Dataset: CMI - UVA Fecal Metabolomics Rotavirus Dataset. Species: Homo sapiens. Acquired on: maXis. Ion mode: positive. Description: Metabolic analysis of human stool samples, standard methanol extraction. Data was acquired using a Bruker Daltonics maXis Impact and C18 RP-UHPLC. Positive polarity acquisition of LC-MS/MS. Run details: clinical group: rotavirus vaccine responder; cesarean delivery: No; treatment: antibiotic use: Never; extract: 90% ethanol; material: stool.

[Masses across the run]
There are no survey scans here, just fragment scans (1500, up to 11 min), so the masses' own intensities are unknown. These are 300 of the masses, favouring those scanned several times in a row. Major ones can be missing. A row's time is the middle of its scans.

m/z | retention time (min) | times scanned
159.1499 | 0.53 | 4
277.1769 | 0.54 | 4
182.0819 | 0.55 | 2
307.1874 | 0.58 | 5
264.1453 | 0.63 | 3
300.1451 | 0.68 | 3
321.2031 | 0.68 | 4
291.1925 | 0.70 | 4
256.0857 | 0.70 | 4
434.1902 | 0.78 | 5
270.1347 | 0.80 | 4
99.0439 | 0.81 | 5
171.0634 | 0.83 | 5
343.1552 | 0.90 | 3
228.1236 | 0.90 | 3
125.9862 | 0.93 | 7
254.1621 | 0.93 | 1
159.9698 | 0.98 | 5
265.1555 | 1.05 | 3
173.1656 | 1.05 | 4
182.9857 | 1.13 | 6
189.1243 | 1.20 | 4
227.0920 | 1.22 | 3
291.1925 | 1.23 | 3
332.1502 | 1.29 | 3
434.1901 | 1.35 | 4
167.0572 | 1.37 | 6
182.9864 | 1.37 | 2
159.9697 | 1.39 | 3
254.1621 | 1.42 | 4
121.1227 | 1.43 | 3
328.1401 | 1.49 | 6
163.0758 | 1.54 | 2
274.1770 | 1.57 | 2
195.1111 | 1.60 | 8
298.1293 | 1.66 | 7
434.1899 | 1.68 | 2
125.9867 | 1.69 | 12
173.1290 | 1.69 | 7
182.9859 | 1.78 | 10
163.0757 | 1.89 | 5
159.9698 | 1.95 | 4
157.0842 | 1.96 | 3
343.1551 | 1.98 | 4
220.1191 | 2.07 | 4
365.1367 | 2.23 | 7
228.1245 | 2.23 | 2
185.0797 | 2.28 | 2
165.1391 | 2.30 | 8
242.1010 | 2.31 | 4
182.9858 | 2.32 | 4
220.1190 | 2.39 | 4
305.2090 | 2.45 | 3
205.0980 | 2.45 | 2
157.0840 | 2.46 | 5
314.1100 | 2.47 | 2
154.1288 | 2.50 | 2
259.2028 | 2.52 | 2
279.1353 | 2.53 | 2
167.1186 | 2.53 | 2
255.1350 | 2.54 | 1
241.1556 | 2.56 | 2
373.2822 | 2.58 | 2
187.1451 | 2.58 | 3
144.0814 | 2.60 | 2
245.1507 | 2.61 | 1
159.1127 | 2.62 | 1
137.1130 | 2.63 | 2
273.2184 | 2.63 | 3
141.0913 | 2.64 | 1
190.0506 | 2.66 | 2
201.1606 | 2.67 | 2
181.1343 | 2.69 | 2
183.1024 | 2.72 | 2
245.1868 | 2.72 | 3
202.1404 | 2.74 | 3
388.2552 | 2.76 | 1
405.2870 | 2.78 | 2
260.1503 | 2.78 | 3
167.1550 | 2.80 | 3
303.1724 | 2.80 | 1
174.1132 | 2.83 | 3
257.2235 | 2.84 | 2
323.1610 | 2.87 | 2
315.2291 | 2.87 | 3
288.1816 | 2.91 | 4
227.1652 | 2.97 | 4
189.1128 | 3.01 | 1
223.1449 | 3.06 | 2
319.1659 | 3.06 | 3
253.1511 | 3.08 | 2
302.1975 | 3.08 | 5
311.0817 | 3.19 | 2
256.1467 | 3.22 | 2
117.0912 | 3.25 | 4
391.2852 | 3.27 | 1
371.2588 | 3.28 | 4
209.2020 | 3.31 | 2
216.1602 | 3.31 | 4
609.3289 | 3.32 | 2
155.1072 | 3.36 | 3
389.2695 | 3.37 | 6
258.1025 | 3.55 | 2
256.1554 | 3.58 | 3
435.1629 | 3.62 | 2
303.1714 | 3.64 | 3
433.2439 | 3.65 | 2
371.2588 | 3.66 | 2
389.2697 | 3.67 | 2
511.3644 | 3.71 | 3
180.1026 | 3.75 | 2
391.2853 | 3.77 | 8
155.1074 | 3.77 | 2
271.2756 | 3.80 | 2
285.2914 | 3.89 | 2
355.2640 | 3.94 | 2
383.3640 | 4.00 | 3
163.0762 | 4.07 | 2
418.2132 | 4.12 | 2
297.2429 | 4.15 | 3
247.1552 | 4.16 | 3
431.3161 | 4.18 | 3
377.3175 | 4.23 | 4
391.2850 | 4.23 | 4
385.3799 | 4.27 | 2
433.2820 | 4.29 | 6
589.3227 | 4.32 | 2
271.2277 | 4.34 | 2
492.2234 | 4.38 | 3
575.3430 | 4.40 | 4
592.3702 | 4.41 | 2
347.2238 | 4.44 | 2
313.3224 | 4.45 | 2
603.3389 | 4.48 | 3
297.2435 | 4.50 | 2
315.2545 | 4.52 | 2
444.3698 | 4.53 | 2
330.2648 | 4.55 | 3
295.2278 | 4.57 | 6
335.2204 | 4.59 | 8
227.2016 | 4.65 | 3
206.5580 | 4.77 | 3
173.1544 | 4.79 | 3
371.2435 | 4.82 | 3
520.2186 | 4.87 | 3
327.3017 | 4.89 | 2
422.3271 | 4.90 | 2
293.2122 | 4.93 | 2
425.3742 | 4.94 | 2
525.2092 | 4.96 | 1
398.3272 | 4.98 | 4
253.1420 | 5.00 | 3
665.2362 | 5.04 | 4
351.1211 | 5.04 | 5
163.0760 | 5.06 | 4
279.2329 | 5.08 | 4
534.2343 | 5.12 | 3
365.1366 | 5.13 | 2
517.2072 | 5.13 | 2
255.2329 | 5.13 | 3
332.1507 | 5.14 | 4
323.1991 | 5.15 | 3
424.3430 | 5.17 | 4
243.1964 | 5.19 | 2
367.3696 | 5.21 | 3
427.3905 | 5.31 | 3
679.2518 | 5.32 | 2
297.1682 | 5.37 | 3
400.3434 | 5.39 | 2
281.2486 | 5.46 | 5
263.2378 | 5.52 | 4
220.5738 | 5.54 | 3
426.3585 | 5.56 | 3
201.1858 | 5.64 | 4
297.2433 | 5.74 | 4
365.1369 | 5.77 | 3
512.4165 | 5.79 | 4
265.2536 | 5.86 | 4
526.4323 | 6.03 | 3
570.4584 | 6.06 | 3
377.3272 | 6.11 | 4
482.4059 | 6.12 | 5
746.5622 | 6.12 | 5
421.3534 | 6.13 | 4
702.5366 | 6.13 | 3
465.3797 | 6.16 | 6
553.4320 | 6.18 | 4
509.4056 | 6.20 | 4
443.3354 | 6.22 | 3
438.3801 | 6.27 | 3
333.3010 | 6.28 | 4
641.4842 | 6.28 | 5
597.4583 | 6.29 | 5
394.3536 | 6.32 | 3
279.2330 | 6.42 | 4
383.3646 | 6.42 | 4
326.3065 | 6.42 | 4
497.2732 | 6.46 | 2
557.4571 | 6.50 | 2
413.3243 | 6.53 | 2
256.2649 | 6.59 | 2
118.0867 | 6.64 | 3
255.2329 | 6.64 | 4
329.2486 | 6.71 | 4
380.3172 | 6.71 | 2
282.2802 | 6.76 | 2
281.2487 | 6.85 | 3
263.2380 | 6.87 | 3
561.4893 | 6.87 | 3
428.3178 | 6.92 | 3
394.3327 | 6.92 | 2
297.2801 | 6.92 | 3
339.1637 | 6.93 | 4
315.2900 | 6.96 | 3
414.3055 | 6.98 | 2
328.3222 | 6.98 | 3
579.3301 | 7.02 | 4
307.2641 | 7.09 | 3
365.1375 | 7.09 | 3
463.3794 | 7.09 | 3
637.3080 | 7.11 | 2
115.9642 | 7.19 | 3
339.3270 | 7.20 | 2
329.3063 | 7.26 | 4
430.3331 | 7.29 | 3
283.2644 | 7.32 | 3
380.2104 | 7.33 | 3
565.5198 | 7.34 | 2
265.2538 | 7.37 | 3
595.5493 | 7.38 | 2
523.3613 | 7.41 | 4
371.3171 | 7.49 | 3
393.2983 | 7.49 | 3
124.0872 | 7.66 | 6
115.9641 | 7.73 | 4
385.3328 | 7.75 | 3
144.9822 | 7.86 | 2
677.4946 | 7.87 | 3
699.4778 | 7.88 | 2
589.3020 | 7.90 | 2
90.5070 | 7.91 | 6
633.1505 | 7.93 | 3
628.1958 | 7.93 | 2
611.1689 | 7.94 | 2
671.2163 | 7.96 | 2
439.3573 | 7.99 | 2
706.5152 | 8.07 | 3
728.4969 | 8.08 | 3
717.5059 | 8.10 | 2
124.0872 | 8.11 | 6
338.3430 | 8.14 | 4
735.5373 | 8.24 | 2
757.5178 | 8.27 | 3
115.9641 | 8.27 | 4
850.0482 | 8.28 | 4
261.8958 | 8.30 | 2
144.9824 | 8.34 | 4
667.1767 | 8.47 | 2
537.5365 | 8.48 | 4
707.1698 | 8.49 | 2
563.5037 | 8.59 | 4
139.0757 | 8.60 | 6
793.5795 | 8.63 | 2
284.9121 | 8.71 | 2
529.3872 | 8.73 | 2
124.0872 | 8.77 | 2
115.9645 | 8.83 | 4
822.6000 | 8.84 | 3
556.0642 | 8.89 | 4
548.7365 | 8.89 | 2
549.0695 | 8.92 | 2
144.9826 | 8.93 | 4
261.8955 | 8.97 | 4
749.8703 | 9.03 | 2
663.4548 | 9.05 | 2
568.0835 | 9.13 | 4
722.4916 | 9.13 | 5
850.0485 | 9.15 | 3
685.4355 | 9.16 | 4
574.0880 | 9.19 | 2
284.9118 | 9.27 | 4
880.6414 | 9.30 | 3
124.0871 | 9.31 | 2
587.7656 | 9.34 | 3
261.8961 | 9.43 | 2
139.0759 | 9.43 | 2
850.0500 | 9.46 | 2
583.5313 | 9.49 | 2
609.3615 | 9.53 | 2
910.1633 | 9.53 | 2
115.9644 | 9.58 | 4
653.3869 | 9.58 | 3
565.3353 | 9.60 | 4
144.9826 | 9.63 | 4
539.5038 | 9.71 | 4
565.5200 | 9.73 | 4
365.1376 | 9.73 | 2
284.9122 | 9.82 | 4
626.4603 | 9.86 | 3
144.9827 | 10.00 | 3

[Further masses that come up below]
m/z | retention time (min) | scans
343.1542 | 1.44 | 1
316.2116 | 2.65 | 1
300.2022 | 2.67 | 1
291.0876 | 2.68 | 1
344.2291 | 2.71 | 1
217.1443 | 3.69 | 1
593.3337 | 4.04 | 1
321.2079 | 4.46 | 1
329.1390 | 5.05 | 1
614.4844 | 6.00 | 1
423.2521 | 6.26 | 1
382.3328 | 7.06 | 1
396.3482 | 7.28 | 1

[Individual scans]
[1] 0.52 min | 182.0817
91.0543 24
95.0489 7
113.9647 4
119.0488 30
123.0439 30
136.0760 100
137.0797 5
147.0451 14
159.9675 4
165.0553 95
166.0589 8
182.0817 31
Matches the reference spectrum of Tyrosine. Formula C9H11NO3, ion [M+H]+, structure NC(Cc1ccc(O)cc1)C(=O)O. Class: Carboxylic acids and derivatives.
Peak assignments: 91.0543: C7H7+ loss of C2H5NO3; 95.0489: C6H7O+ loss of C3H5NO2; 119.0488: C8H7O+ loss of CH5NO2; 123.0439: C7H7O2+ loss of C2H5NO; 136.0760: C8H10NO+ loss of CH2O2; 147.0451: C9H7O2+ loss of H2O + NH3; 165.0553: C9H9O3+ loss of NH3; 182.0817: C9H12NO3+ precursor

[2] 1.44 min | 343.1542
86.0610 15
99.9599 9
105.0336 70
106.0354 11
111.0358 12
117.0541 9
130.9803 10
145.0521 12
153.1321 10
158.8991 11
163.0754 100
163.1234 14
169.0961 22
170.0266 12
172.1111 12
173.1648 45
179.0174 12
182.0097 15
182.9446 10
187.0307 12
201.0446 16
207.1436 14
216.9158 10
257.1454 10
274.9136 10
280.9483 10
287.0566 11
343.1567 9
Likely Di(propylene glycol) dibenzoate, CC(COCC(C)OC(=O)c1ccccc1)OC(=O)c1ccccc1 or a close isomer (C20H22O5, [M+H]+). Some main peaks are unassigned, so the spectrum may be mixed.

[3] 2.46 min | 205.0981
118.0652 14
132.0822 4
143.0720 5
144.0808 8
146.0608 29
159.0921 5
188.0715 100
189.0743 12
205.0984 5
Level 2: Tryptophan | C11H12N2O2 | [M+H]+ | NC(Cc1c[nH]c2ccccc12)C(=O)O Ambiguous: O=C(O)CNCc1c[nH]c2ccccc12 fits too. Class: Organoheterocyclic compounds > Indoles and derivatives.
Peak assignments: 118.0652: C8H8N+ loss of C3H5NO2; 144.0808: C10H10N+ loss of CH3NO2; 146.0608: C9H8NO+ loss of C2H5NO; 159.0921: C10H11N2+ loss of CH2O2; 188.0715: C11H10NO2+ loss of NH3; 205.0984: C11H13N2O2+ precursor

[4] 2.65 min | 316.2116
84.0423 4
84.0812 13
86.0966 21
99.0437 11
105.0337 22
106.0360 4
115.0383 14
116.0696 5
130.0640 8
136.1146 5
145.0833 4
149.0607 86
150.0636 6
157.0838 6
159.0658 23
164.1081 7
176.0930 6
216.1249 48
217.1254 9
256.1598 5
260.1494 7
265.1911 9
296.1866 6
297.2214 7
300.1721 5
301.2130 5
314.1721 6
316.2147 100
[M+H]+ of C16H29NO5; a weak lead is COC(=O)CCC(=O)OCCN1C(C)(C)CC(O)CC1(C)C or something close to it. (p = 0.52).
Structure candidates for C16H29NO5 [M+H]+, most likely first: 0.41 COC(=O)CCC(=O)OCCN1C(C)(C)CC(O)CC1(C)C; 0.07 C=C(CC(=O)OC)OOCCN1C(C)(C)CC(O)CC1(C)C; 0.05 COC(=O)CCC(=O)OCCN1C(C)(C)CCC(O)C1(C)C; 0.47 other
Peak assignments: 84.0812: C5H10N+; 86.0966: C5H12N+; 99.0437: C5H7O2+; 105.0337: C7H5O+; 115.0383: C5H7O3+; 149.0607: C9H9O2+; 159.0658: C7H11O4+; 164.1081: C10H14NO+; 176.0930: C7H14NO4+; 260.1494: C12H22NO5+ loss of C4H8; 316.2147: C16H30NO5+ precursor

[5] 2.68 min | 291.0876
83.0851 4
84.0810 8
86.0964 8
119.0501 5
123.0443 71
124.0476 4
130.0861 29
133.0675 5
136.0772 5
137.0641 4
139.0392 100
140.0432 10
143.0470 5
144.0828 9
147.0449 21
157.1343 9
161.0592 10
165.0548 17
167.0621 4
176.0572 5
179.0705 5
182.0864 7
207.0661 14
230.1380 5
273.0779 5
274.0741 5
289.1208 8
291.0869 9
[M+H]+ of C15H14O6, probably epicatechin, Oc1cc(O)c2c(c1)OC(c1ccc(O)c(O)c1)C(O)C2. (p = 0.78). Class: Flavonoids.
Structure candidates for C15H14O6 [M+H]+, most likely first: 0.78 epicatechin, Oc1cc(O)c2c(c1)OC(c1ccc(O)c(O)c1)C(O)C2; 0.22 other
Peak assignments: 119.0501: C8H7O+; 123.0443: C7H7O2+; 139.0392: C7H7O3+; 147.0449: C9H7O2+; 165.0548: C9H9O3+; 179.0705: C10H11O3+; 207.0661: C11H11O4+ loss of C4H4O2; 273.0779: C15H13O5+ loss of H2O; 291.0869: C15H15O6+ precursor

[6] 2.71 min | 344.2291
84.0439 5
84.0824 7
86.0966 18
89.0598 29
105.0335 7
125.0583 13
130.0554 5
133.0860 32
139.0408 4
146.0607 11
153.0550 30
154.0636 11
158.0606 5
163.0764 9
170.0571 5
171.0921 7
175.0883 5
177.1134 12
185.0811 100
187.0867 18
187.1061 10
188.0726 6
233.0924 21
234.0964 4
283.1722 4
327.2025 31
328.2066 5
[M+NH4]+ of C14H30O8, probably heptaethylene glycol, OCCOCCOCCOCCOCCOCCOCCO. (p = 0.84). Class: Organooxygen compounds.
Structure candidates for C14H30O8 [M+NH4]+, most likely first: 0.84 heptaethylene glycol, OCCOCCOCCOCCOCCOCCOCCO; 0.16 other
Peak assignments: 89.0598: C4H9O2+ (piece *CCOCCO); 105.0335: C7H5O+; 133.0860: C6H13O3+ (piece *CCOCCOCCO); 153.0550: C8H9O3+; 154.0636: C8H10O3+•; 163.0764: C10H11O2+; 177.1134: C8H17O4+ (piece *CCOCCOCCOCCO); 185.0811: C9H13O4+; 327.2025: C14H31O8+ loss of NH3

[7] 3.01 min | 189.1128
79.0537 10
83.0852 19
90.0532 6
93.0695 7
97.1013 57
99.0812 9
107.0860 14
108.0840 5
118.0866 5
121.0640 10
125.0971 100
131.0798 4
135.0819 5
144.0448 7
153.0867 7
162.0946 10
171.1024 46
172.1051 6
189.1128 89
Tentatively Azelaic acid, O=C(O)CCCCCCCC(=O)O (C9H16O4, [M+H]+). (p = 0.68). Class: Fatty Acyls.
Structure candidates for C9H16O4 [M+H]+, most likely first: 0.68 Azelaic acid, O=C(O)CCCCCCCC(=O)O; 0.32 other
Peak assignments: 79.0537: C6H7+; 83.0852: C6H11+; 93.0695: C7H9+; 97.1013: C7H13+ loss of C2H4O4; 99.0812: C6H11O+ loss of C3H6O3; 107.0860: C8H11+; 125.0971: C8H13O+ loss of CH2O2 + H2O; 171.1024: C9H15O3+ loss of H2O; 189.1128: C9H17O4+ precursor

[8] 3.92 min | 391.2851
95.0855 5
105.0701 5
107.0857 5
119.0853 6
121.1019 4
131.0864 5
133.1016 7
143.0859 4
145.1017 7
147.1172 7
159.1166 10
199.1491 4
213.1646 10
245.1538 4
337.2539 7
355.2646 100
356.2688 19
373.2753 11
cholic acid, C24H40O5, [M+H-H2O]+, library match (level 2). SMILES CC(CCC(=O)O)C1CCC2C3C(O)CC4CC(O)CCC4(C)C3CC(O)C12C Could also be 1beta,3alpha,7alpha-Trihydroxy-5beta-cholan-24-oic Acid (CC(CCC(=O)O)C1CCC2C3C(O)CC4CC(O)CC(O)C4(C)C3CCC12C). Class: Steroids and steroid derivatives.
Peak assignments: 105.0701: C8H9+; 107.0857: C8H11+; 119.0853: C9H11+; 121.1019: C9H13+; 131.0864: C10H11+; 133.1016: C10H13+; 145.1017: C11H13+; 147.1172: C11H15+; 159.1166: C12H15+; 199.1491: C15H19+; 213.1646: C16H21+; 245.1538: C16H21O2+; 337.2539: C24H33O+ loss of 3 H2O; 355.2646: C24H35O2+ loss of 2 H2O; 373.2753: C24H37O3+ loss of H2O

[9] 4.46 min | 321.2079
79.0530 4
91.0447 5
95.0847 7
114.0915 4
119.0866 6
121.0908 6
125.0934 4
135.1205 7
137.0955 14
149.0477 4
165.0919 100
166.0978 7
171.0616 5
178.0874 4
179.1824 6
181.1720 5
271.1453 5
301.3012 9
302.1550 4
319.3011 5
[M+H]+ of C19H28O4; a weak lead is 5'-Carboxy-alpha-chromanol, Cc1c(C)c2c(c(C)c1O)CCC(C)(CCCC(C)C(=O)O)O2 or something close to it. (p = 0.58).
Structure candidates for C19H28O4 [M+H]+, most likely first: 0.45 5'-Carboxy-alpha-chromanol, Cc1c(C)c2c(c(C)c1O)CCC(C)(CCCC(C)C(=O)O)O2; 0.04 Cc1c(C)c2c(c(C)c1O)CCC(C)(CCC(=O)OC(C)C)O2; 0.51 other
Peak assignments: 119.0866: C9H11+; 165.0919: C10H13O2+

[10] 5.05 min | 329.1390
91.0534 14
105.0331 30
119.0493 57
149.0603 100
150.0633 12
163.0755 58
Tentatively 2-(2-benzoyloxyethoxy)ethyl 4-methylbenzoate, Cc1ccc(C(=O)OCCOCCOC(=O)c2ccccc2)cc1 (C19H20O5, [M+H]+). (p = 0.58). Class: Benzene and substituted derivatives.
Structure candidates for C19H20O5 [M+H]+, most likely first: 0.58 2-(2-benzoyloxyethoxy)ethyl 4-methylbenzoate, Cc1ccc(C(=O)OCCOCCOC(=O)c2ccccc2)cc1; 0.42 other
Peak assignments: 105.0331: C7H5O+; 119.0493: C8H7O+; 149.0603: C9H9O2+; 163.0755: C10H11O2+

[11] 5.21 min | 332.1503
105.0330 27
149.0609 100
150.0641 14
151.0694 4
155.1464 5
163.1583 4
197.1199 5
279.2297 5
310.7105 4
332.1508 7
[M+NH4]+ of C18H18O5: Diethylene glycol dibenzoate, O=C(OCCOCCOC(=O)c1ccccc1)c1ccccc1. (p = 0.91). Class: Benzene and substituted derivatives. This scan alone may not settle the call.
Structure candidates for C18H18O5 [M+NH4]+, most likely first: 0.91 Diethylene glycol dibenzoate, O=C(OCCOCCOC(=O)c1ccccc1)c1ccccc1; 0.09 other
Peak assignments: 105.0330: C7H5O+ benzoyl; 149.0609: C9H9O2+ (piece *CCOC(=O)c1ccccc1); 332.1508: C18H22NO5+ precursor

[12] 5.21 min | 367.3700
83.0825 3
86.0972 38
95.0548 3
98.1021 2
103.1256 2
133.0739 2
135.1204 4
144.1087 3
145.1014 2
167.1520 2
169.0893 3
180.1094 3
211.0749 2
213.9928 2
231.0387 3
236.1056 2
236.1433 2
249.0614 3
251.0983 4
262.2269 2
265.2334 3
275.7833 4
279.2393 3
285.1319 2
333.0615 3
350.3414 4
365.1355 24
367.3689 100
Probably FA 18:1 amide of cadaverine, C23H46N2O, as [M+H]+. (p = 0.70).
Peak assignments: 86.0972: C5H12N+; 145.1014: C11H13+; 350.3414: C23H44NO+ loss of NH3; 367.3689: C23H47N2O+ precursor

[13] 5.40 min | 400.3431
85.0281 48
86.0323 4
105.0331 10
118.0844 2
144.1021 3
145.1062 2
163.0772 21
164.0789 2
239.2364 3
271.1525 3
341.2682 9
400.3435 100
acylcarnitine; CAR 16:0; C23H45NO4; [M+H]+.
Peak assignments: 85.0281: C4H5O2+; 105.0331: C7H5O+; 144.1021: C7H14NO2+; 341.2682: C20H37O4+ loss of C3H9N; 400.3435: C23H46NO4+ precursor

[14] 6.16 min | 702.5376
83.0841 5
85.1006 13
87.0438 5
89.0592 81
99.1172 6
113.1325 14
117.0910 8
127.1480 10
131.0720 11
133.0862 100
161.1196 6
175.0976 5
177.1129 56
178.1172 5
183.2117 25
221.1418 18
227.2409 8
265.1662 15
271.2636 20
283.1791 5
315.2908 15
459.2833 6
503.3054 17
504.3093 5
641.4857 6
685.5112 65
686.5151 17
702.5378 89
[M+NH4]+ of C35H72O12; a weak lead is CCCCCCCCCCCCCOCCOCCOCCOCCOCCOCCOCCOCCOCCOCCOCCO or something close to it. (p = 0.52). Class: Organooxygen compounds.
Structure candidates for C35H72O12 [M+NH4]+, most likely first: 0.41 CCCCCCCCCCCCCOCCOCCOCCOCCOCCOCCOCCOCCOCCOCCOCCO; 0.07 CC(C)CCCCCCCCCCOCCOCCOCCOCCOCCOCCOCCOCCOCCOCCOCCO; 0.52 other
Peak assignments: 85.1006: C6H13+; 87.0438: C4H7O2+; 89.0592: C4H9O2+; 99.1172: C7H15+; 113.1325: C8H17+; 117.0910: C6H13O2+; 127.1480: C9H19+; 133.0862: C6H13O3+; 175.0976: C8H15O4+; 177.1129: C8H17O4+; 183.2117: C13H27+; 221.1418: C13H19NO2+•; 265.1662: C12H25O6+; 271.2636: C17H35O2+; 315.2908: C19H39O3+; 459.2833: C20H43O11+; 503.3054: C22H47O12+; 641.4857: C33H69O11+ loss of C2H7NO; 685.5112: C35H73O12+ loss of NH3; 702.5378: C35H76NO12+ precursor

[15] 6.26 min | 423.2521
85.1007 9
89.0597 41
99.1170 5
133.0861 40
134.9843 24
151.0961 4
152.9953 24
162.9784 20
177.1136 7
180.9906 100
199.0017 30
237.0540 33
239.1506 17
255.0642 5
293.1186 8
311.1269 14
Tentatively dibutyl 2-dibutoxyphosphorylbutanedioate, CCCCOC(=O)CC(C(=O)OCCCC)P(=O)(OCCCC)OCCCC (C20H39O7P, [M+H]+). (p = 0.53).
Structure candidates for C20H39O7P [M+H]+, most likely first: 0.53 dibutyl 2-dibutoxyphosphorylbutanedioate, CCCCOC(=O)CC(C(=O)OCCCC)P(=O)(OCCCC)OCCCC; 0.47 other
Peak assignments: 85.1007: C6H13+; 89.0597: C4H9O2+; 99.1170: C7H15+; 133.0861: C6H13O3+; 134.9843: C3H4O4P+; 151.0961: C6H15O4+; 152.9953: C3H6O5P+; 177.1136: C8H17O4+; 180.9906: C4H6O6P+; 199.0017: C4H8O7P+; 237.0540: C8H14O6P+; 255.0642: C8H16O7P+; 311.1269: C12H24O7P+

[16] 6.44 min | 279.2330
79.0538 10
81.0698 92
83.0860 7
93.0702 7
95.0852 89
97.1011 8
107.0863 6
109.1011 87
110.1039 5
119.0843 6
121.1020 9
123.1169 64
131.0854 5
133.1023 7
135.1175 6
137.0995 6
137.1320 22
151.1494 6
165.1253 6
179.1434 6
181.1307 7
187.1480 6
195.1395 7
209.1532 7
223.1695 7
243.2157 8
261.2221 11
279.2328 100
Level 3: C18H30O2 | [M+H]+ | FA 18:3 or isomer. The chain is known only by its carbons and double bonds. Compound class: fatty acid.
Peak assignments: 79.0538: C6H7+; 81.0698: C6H9+; 83.0860: C6H11+; 93.0702: C7H9+; 95.0852: C7H11+; 97.1011: C7H13+; 107.0863: C8H11+; 109.1011: C8H13+; 121.1020: C9H13+; 123.1169: C9H15+; 131.0854: C10H11+; 133.1023: C10H13+; 135.1175: C10H15+; 137.1320: C10H17+; 151.1494: C11H19+; 195.1395: C12H19O2+ loss of C6H12; 223.1695: C14H23O2+ loss of C4H8; 261.2221: C18H29O+ loss of H2O; 279.2328: C18H31O2+ precursor

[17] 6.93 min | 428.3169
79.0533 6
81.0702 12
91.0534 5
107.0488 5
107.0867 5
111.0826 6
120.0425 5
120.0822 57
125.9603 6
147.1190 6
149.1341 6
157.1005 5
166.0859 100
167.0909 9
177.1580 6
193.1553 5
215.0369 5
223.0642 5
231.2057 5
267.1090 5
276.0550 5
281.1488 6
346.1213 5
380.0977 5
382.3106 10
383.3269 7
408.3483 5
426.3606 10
Probably FA 18:2 amide of phenylalanine, C27H41NO3, as [M+H]+. (p = 0.74).
Peak assignments: 81.0702: C6H9+; 107.0488: C7H7O+; 107.0867: C8H11+; 166.0859: C9H12NO2+; 382.3106: C26H40NO+ loss of CH2O2

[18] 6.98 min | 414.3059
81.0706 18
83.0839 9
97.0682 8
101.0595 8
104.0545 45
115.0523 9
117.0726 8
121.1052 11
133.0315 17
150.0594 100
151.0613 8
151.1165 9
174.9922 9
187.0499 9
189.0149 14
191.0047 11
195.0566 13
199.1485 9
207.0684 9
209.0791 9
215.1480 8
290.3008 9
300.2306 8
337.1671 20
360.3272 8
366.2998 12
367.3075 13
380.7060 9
Probably FA 18:1 amide of methionine, C23H43NO3S, as [M+H]+. (p = 0.74).
Peak assignments: 81.0706: C6H9+; 101.0595: C5H9O2+; 117.0726: C6H13S+; 133.0315: C5H9O2S+; 150.0594: C5H12NO2S+; 199.1485: C15H19+; 215.1480: C12H23OS+; 366.2998: C22H40NO3+ loss of CH4S

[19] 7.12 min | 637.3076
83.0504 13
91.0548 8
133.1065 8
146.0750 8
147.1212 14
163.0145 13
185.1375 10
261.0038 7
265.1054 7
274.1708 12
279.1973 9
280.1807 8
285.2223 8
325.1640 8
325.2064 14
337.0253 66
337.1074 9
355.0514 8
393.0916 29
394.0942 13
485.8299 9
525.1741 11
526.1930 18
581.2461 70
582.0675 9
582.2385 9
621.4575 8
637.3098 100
Tentatively CC(C)(C)c1ccc(OP2(=O)OCC3(CO2)COP(=O)(Oc2ccc(C(C)(C)C)cc2C(C)(C)C)OC3)c(C(C)(C)C)c1 (C33H50O8P2, [M+H]+). This scan alone may not settle the call. (p = 0.60).
Structure candidates for C33H50O8P2 [M+H]+, most likely first: 0.60 CC(C)(C)c1ccc(OP2(=O)OCC3(CO2)COP(=O)(Oc2ccc(C(C)(C)C)cc2C(C)(C)C)OC3)c(C(C)(C)C)c1; 0.40 other
Peak assignments: 83.0504: C5H7O+; 91.0548: C7H7+; 279.1973: C17H27O3+; 285.2223: C20H29O+; 325.2064: C15H35O3P2+; 337.0253: C11H15O8P2+; 337.1074: C20H17O5+; 355.0514: C15H17O6P2+; 581.2461: C29H43O8P2+ loss of C4H8; 637.3098: C33H51O8P2+ precursor

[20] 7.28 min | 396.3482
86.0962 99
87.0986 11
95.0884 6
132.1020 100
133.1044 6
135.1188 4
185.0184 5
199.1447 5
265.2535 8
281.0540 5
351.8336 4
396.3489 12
Tentatively the lipid FA 18:1 amide of leucine (C24H45NO3, [M+H]+). This scan alone may not settle the call. (p = 0.64).
Peak assignments: 86.0962: C5H12N+; 132.1020: C6H14NO2+; 265.2535: C18H33O+; 396.3489: C24H46NO3+ precursor

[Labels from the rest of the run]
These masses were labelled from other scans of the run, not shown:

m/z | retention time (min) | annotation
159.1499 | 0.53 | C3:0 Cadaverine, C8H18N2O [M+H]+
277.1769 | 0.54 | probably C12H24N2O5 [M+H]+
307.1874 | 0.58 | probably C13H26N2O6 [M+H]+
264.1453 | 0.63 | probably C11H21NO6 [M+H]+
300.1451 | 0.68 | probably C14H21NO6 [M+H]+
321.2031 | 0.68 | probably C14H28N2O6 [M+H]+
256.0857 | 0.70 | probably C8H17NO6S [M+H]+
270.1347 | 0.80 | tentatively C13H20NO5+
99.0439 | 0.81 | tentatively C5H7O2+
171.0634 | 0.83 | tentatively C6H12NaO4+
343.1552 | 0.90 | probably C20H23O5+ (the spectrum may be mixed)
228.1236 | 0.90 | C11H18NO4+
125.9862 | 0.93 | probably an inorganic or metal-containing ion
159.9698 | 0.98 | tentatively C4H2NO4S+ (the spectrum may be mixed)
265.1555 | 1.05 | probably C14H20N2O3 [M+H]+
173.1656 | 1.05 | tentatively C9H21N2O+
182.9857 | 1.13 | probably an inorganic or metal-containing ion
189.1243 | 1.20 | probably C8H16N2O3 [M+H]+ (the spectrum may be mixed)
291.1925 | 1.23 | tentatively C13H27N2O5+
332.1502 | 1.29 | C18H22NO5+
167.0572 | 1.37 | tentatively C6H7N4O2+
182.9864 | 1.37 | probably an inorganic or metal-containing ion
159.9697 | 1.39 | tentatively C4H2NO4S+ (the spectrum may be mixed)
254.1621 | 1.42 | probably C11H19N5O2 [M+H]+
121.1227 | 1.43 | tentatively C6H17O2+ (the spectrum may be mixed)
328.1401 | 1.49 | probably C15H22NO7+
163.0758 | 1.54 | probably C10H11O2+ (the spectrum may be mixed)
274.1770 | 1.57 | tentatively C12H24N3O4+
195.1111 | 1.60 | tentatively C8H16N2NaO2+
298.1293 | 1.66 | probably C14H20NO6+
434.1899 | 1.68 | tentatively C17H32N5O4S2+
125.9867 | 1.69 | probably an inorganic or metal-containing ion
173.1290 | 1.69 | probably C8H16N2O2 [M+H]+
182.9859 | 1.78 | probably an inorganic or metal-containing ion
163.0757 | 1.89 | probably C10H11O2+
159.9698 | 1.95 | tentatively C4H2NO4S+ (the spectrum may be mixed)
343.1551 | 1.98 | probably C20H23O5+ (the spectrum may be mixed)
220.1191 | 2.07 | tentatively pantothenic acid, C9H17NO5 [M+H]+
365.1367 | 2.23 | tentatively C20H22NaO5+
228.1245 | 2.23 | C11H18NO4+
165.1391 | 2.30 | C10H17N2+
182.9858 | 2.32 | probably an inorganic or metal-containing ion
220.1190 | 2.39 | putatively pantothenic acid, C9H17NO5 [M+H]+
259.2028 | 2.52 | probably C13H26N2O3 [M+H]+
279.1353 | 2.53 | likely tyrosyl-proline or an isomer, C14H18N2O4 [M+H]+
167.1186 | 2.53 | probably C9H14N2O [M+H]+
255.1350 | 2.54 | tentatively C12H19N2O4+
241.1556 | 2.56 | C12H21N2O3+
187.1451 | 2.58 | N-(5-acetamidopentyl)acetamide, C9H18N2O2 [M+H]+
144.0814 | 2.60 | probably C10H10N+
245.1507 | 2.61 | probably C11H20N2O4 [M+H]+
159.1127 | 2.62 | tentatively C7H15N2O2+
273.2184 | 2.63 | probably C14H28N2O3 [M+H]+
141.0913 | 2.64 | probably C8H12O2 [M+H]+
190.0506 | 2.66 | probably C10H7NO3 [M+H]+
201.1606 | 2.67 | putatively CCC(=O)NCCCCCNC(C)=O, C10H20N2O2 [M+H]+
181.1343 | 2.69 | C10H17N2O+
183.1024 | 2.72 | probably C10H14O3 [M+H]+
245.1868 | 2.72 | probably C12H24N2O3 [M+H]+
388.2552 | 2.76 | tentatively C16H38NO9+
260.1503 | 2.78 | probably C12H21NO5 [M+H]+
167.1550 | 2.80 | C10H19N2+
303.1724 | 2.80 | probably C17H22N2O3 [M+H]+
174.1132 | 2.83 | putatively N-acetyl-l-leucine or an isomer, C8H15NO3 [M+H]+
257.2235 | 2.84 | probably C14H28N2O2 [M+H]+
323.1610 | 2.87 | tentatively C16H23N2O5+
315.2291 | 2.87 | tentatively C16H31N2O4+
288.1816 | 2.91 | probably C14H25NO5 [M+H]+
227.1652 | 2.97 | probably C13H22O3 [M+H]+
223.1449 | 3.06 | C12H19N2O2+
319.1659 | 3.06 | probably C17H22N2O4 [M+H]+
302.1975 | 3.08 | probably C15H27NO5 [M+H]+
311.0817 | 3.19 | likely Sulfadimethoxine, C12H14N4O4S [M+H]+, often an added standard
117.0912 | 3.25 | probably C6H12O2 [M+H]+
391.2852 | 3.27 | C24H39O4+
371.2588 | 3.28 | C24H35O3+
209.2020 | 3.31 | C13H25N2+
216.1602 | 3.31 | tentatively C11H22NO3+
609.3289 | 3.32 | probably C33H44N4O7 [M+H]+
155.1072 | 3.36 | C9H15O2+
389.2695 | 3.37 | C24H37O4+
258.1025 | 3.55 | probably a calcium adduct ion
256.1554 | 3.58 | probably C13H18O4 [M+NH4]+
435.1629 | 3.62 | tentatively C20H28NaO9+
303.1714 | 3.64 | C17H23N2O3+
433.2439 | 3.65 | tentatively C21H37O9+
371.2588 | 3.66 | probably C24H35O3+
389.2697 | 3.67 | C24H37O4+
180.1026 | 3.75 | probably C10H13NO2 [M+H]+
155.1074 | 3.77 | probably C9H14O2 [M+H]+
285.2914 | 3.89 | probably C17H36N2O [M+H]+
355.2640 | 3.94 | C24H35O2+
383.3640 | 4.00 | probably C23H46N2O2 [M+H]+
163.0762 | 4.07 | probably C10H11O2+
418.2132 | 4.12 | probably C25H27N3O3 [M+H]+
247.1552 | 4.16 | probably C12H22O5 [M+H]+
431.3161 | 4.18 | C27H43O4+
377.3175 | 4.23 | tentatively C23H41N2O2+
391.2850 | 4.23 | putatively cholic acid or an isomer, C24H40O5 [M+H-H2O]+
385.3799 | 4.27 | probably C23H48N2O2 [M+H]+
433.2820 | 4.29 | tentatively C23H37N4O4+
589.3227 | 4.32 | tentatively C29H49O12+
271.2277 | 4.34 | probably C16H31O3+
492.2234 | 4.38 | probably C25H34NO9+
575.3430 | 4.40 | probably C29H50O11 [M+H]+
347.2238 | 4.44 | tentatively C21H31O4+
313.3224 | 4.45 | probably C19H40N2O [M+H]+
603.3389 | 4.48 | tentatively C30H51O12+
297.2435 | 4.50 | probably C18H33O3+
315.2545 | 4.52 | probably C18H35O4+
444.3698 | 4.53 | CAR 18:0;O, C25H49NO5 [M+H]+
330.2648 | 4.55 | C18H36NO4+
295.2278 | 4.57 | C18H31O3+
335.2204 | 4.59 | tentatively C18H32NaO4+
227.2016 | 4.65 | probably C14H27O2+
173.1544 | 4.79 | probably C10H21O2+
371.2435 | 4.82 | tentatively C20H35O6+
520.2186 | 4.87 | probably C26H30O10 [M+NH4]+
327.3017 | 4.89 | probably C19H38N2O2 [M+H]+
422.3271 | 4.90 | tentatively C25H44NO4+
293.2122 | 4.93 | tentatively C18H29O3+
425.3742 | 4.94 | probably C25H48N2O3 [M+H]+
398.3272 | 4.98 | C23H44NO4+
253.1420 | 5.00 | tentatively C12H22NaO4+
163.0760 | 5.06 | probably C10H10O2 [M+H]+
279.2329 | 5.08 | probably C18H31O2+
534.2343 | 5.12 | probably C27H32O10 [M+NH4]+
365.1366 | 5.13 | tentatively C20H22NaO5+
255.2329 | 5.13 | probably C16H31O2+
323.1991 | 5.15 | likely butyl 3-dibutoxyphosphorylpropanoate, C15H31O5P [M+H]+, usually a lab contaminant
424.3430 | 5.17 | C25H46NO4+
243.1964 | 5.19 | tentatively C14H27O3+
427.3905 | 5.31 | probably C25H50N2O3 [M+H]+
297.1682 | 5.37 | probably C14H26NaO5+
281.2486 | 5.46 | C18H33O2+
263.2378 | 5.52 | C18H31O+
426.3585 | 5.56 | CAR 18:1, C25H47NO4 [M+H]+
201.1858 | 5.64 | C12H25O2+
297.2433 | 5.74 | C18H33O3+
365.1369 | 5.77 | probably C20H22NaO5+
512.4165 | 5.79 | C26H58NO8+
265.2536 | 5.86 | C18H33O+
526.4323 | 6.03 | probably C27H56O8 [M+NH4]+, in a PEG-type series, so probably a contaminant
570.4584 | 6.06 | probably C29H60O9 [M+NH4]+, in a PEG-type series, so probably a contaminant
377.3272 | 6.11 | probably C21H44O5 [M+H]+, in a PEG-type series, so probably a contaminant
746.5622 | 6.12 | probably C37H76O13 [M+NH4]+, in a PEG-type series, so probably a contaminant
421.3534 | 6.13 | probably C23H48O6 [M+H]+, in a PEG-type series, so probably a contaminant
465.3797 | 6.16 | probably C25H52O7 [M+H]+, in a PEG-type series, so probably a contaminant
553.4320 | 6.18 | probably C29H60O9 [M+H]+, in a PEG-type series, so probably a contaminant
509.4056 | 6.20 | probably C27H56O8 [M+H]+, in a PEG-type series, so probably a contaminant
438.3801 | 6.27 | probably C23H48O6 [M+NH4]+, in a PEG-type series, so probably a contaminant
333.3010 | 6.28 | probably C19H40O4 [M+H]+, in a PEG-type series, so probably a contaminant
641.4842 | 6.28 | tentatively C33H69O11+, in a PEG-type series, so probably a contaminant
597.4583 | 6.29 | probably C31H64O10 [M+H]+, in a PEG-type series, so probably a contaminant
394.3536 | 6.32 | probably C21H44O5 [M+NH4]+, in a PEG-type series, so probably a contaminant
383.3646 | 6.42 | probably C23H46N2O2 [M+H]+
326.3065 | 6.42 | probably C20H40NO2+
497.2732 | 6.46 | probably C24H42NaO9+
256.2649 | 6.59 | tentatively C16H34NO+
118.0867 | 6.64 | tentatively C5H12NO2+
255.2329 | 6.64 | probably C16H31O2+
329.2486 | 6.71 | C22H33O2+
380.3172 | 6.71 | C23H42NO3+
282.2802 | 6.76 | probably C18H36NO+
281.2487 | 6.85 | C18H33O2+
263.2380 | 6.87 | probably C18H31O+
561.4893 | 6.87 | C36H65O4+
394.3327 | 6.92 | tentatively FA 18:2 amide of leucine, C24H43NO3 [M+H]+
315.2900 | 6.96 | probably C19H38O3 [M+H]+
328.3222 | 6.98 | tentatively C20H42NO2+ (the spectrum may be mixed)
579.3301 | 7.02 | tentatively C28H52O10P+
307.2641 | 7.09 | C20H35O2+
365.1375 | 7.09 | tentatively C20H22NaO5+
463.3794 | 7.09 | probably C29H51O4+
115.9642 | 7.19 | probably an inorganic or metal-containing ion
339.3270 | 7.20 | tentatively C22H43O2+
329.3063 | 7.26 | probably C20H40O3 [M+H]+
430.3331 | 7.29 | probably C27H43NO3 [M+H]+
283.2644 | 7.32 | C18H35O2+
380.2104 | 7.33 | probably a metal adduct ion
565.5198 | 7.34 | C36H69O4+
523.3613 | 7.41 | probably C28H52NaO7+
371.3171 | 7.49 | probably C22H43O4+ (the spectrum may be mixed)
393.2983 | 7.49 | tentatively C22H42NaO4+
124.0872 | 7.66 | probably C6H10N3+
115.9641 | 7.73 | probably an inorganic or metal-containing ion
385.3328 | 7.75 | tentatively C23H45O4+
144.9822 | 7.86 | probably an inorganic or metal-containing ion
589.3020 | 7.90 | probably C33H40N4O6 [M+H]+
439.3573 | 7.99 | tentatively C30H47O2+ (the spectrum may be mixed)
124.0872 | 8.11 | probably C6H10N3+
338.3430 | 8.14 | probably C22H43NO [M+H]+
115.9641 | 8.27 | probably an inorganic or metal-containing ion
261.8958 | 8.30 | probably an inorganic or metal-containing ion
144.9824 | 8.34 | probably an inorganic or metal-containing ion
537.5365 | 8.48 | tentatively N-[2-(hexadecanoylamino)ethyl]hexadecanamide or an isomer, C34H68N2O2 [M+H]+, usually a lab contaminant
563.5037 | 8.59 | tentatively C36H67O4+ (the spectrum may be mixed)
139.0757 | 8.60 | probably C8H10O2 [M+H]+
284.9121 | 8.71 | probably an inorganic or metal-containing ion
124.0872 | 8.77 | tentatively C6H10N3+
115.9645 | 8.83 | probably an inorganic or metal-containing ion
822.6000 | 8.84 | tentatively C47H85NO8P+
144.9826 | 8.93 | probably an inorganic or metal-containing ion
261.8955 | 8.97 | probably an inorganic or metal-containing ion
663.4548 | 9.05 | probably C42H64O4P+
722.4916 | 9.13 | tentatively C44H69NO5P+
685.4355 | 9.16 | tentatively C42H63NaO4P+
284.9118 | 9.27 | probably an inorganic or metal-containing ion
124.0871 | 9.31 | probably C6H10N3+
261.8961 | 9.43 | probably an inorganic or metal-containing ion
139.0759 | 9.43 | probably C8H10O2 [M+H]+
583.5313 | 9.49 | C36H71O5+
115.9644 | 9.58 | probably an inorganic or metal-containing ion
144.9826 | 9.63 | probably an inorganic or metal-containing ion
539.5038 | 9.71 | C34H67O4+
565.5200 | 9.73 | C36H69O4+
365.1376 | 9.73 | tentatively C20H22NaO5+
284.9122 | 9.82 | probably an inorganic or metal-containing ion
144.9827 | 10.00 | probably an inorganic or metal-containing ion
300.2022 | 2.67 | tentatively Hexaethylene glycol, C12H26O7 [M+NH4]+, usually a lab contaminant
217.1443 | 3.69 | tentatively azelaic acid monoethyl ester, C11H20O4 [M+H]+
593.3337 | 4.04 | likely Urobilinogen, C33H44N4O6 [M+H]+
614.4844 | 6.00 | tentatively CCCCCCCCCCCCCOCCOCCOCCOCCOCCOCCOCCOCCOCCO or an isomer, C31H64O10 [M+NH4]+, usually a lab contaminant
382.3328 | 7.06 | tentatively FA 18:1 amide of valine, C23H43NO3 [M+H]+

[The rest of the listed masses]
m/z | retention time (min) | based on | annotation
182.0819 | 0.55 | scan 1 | putatively Tyrosine, C9H11NO3 [M+H]+
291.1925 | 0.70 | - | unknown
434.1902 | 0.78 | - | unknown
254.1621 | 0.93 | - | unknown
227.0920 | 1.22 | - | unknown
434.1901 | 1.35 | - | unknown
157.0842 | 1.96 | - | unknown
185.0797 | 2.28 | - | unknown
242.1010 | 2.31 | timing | probably [M+Na]+ of the molecule that gives 220.1190 (putatively pantothenic acid)
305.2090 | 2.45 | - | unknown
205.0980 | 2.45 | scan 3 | putatively Tryptophan or an isomer, C11H12N2O2 [M+H]+
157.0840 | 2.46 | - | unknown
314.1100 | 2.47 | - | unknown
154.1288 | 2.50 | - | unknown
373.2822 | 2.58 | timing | probably [2M+H]+ of the molecule that gives 187.1451 (N-(5-acetamidopentyl)acetamide)
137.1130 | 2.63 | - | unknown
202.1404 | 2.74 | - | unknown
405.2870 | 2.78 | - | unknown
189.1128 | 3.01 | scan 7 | tentatively Azelaic acid, C9H16O4 [M+H]+
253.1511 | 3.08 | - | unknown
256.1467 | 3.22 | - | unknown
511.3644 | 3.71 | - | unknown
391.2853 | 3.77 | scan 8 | putatively cholic acid or an isomer, C24H40O5 [M+H-H2O]+
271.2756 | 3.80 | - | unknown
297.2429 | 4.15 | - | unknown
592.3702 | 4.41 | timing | probably [M+NH4]+ of the molecule that gives 575.3430 (C29H50O11)
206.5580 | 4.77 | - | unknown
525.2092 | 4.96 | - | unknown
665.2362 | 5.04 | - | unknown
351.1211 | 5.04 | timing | probably [M+Na]+ of the molecule that gives 329.1390 (tentatively 2-(2-benzoyloxyethoxy)ethyl 4-methylbenzoate), usually a lab contaminant
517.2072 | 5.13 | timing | probably [M+H]+ of the molecule that gives 534.2343 (C27H32O10)
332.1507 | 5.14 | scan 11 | likely Diethylene glycol dibenzoate, C18H18O5 [M+NH4]+, usually a lab contaminant
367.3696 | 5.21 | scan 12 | likely FA 18:1 amide of cadaverine, C23H46N2O [M+H]+
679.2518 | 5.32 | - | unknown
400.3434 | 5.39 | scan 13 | CAR 16:0, C23H45NO4 [M+H]+
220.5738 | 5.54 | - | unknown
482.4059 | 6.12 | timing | probably [M+NH4]+ of the molecule that gives 465.3797 (C25H52O7), in a PEG-type series, so probably a contaminant
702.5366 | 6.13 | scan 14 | tentatively CCCCCCCCCCCCCOCCOCCOCCOCCOCCOCCOCCOCCOCCOCCOCCO or an isomer, C35H72O12 [M+NH4]+, usually a lab contaminant
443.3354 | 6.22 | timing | probably [M+Na]+ of the molecule that gives 438.3801 (C23H48O6), in a PEG-type series, so probably a contaminant
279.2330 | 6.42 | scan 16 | tentatively FA 18:3 or an isomer, C18H30O2 [M+H]+
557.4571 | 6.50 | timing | probably [2M+H]+ of the molecule that gives 279.2330 (tentatively FA 18:3 or an isomer)
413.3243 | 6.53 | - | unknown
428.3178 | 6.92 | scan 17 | likely FA 18:2 amide of phenylalanine, C27H41NO3 [M+H]+
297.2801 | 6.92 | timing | probably [M+H-H2O]+ of the molecule that gives 315.2900 (C19H38O3)
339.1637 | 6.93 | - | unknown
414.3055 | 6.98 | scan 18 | likely FA 18:1 amide of methionine, C23H43NO3S [M+H]+
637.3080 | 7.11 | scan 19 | tentatively CC(C)(C)c1ccc(OP2(=O)OCC3(CO2)COP(=O)(Oc2ccc(C(C)(C)C)cc2C(C)(C)C)OC3)c(C(C)(C)C)c1, C33H50O8P2 [M+H]+, usually a lab contaminant
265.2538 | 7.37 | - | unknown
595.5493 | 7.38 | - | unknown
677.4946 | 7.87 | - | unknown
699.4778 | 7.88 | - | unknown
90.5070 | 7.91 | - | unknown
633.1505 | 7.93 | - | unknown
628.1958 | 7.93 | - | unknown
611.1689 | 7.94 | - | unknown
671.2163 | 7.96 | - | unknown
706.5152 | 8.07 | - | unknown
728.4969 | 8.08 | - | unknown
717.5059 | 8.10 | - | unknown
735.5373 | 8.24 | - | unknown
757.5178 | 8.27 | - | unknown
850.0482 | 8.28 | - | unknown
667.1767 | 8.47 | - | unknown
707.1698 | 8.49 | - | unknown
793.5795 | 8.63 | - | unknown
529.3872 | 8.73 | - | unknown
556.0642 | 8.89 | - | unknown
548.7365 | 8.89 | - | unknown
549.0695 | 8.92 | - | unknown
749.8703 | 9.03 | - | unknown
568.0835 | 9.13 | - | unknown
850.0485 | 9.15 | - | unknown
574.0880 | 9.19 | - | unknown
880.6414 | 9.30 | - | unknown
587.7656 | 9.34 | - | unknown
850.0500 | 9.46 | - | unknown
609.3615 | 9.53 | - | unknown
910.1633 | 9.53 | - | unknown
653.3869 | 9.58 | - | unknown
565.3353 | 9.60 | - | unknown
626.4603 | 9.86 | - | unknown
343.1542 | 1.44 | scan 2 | likely Di(propylene glycol) dibenzoate or an isomer, C20H22O5 [M+H]+ (the spectrum may be mixed), usually a lab contaminant
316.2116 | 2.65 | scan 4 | tentatively COC(=O)CCC(=O)OCCN1C(C)(C)CC(O)CC1(C)C or an isomer, C16H29NO5 [M+H]+, usually a lab contaminant
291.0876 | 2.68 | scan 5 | likely epicatechin, C15H14O6 [M+H]+
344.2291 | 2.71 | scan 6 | likely heptaethylene glycol, C14H30O8 [M+NH4]+, usually a lab contaminant
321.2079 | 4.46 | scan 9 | tentatively 5'-Carboxy-alpha-chromanol or an isomer, C19H28O4 [M+H]+
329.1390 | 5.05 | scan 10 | tentatively 2-(2-benzoyloxyethoxy)ethyl 4-methylbenzoate, C19H20O5 [M+H]+, usually a lab contaminant
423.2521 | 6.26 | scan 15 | tentatively dibutyl 2-dibutoxyphosphorylbutanedioate, C20H39O7P [M+H]+, usually a lab contaminant
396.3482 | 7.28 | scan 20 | tentatively FA 18:1 amide of leucine, C24H45NO3 [M+H]+

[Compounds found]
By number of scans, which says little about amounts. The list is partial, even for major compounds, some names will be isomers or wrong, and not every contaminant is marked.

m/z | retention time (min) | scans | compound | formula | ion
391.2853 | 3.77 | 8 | putatively cholic acid or an isomer | C24H40O5 | [M+H-H2O]+
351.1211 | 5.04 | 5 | tentatively 2-(2-benzoyloxyethoxy)ethyl 4-methylbenzoate, usually a lab contaminant | C19H20O5 | probably [M+Na]+
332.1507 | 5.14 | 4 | likely Diethylene glycol dibenzoate, usually a lab contaminant | C18H18O5 | [M+NH4]+
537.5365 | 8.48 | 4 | tentatively N-[2-(hexadecanoylamino)ethyl]hexadecanamide or an isomer, usually a lab contaminant | C34H68N2O2 | [M+H]+
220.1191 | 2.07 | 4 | tentatively pantothenic acid | C9H17NO5 | [M+H]+
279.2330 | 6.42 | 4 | tentatively FA 18:3 or an isomer | C18H30O2 | [M+H]+
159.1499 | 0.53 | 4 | C3:0 Cadaverine | C8H18N2O | [M+H]+
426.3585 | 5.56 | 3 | CAR 18:1 | C25H47NO4 | [M+H]+
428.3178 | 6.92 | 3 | likely FA 18:2 amide of phenylalanine | C27H41NO3 | [M+H]+
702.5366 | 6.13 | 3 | tentatively CCCCCCCCCCCCCOCCOCCOCCOCCOCCOCCOCCOCCOCCOCCOCCO or an isomer, usually a lab contaminant | C35H72O12 | [M+NH4]+
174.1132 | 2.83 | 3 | putatively N-acetyl-l-leucine or an isomer | C8H15NO3 | [M+H]+
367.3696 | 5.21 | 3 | likely FA 18:1 amide of cadaverine | C23H46N2O | [M+H]+
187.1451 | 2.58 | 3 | N-(5-acetamidopentyl)acetamide | C9H18N2O2 | [M+H]+
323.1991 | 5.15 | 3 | likely butyl 3-dibutoxyphosphorylpropanoate, usually a lab contaminant | C15H31O5P | [M+H]+
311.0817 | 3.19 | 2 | likely Sulfadimethoxine, often an added standard | C12H14N4O4S | [M+H]+
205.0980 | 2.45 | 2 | putatively Tryptophan or an isomer | C11H12N2O2 | [M+H]+
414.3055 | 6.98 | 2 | likely FA 18:1 amide of methionine | C23H43NO3S | [M+H]+
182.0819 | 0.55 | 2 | putatively Tyrosine | C9H11NO3 | [M+H]+
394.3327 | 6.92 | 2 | tentatively FA 18:2 amide of leucine | C24H43NO3 | [M+H]+
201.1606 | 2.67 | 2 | putatively CCC(=O)NCCCCCNC(C)=O | C10H20N2O2 | [M+H]+
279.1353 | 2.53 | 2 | likely tyrosyl-proline or an isomer | C14H18N2O4 | [M+H]+
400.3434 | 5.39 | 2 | CAR 16:0 | C23H45NO4 | [M+H]+
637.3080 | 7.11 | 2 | tentatively CC(C)(C)c1ccc(OP2(=O)OCC3(CO2)COP(=O)(Oc2ccc(C(C)(C)C)cc2C(C)(C)C)OC3)c(C(C)(C)C)c1, usually a lab contaminant | C33H50O8P2 | [M+H]+
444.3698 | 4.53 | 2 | CAR 18:0;O | C25H49NO5 | [M+H]+
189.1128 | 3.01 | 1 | tentatively Azelaic acid | C9H16O4 | [M+H]+
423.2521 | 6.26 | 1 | tentatively dibutyl 2-dibutoxyphosphorylbutanedioate, usually a lab contaminant | C20H39O7P | [M+H]+
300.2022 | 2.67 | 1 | tentatively Hexaethylene glycol, usually a lab contaminant | C12H26O7 | [M+NH4]+
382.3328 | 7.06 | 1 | tentatively FA 18:1 amide of valine | C23H43NO3 | [M+H]+
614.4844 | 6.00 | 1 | tentatively CCCCCCCCCCCCCOCCOCCOCCOCCOCCOCCOCCOCCOCCO or an isomer, usually a lab contaminant | C31H64O10 | [M+NH4]+
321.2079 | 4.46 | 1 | tentatively 5'-Carboxy-alpha-chromanol or an isomer | C19H28O4 | [M+H]+
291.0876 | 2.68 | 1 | likely epicatechin | C15H14O6 | [M+H]+
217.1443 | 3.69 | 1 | tentatively azelaic acid monoethyl ester | C11H20O4 | [M+H]+
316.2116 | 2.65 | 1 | tentatively COC(=O)CCC(=O)OCCN1C(C)(C)CC(O)CC1(C)C or an isomer, usually a lab contaminant | C16H29NO5 | [M+H]+
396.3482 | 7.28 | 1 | tentatively FA 18:1 amide of leucine | C24H45NO3 | [M+H]+
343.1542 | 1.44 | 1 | likely Di(propylene glycol) dibenzoate or an isomer (the spectrum may be mixed), usually a lab contaminant | C20H22O5 | [M+H]+
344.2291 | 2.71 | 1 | likely heptaethylene glycol, usually a lab contaminant | C14H30O8 | [M+NH4]+
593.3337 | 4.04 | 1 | likely Urobilinogen | C33H44N4O6 | [M+H]+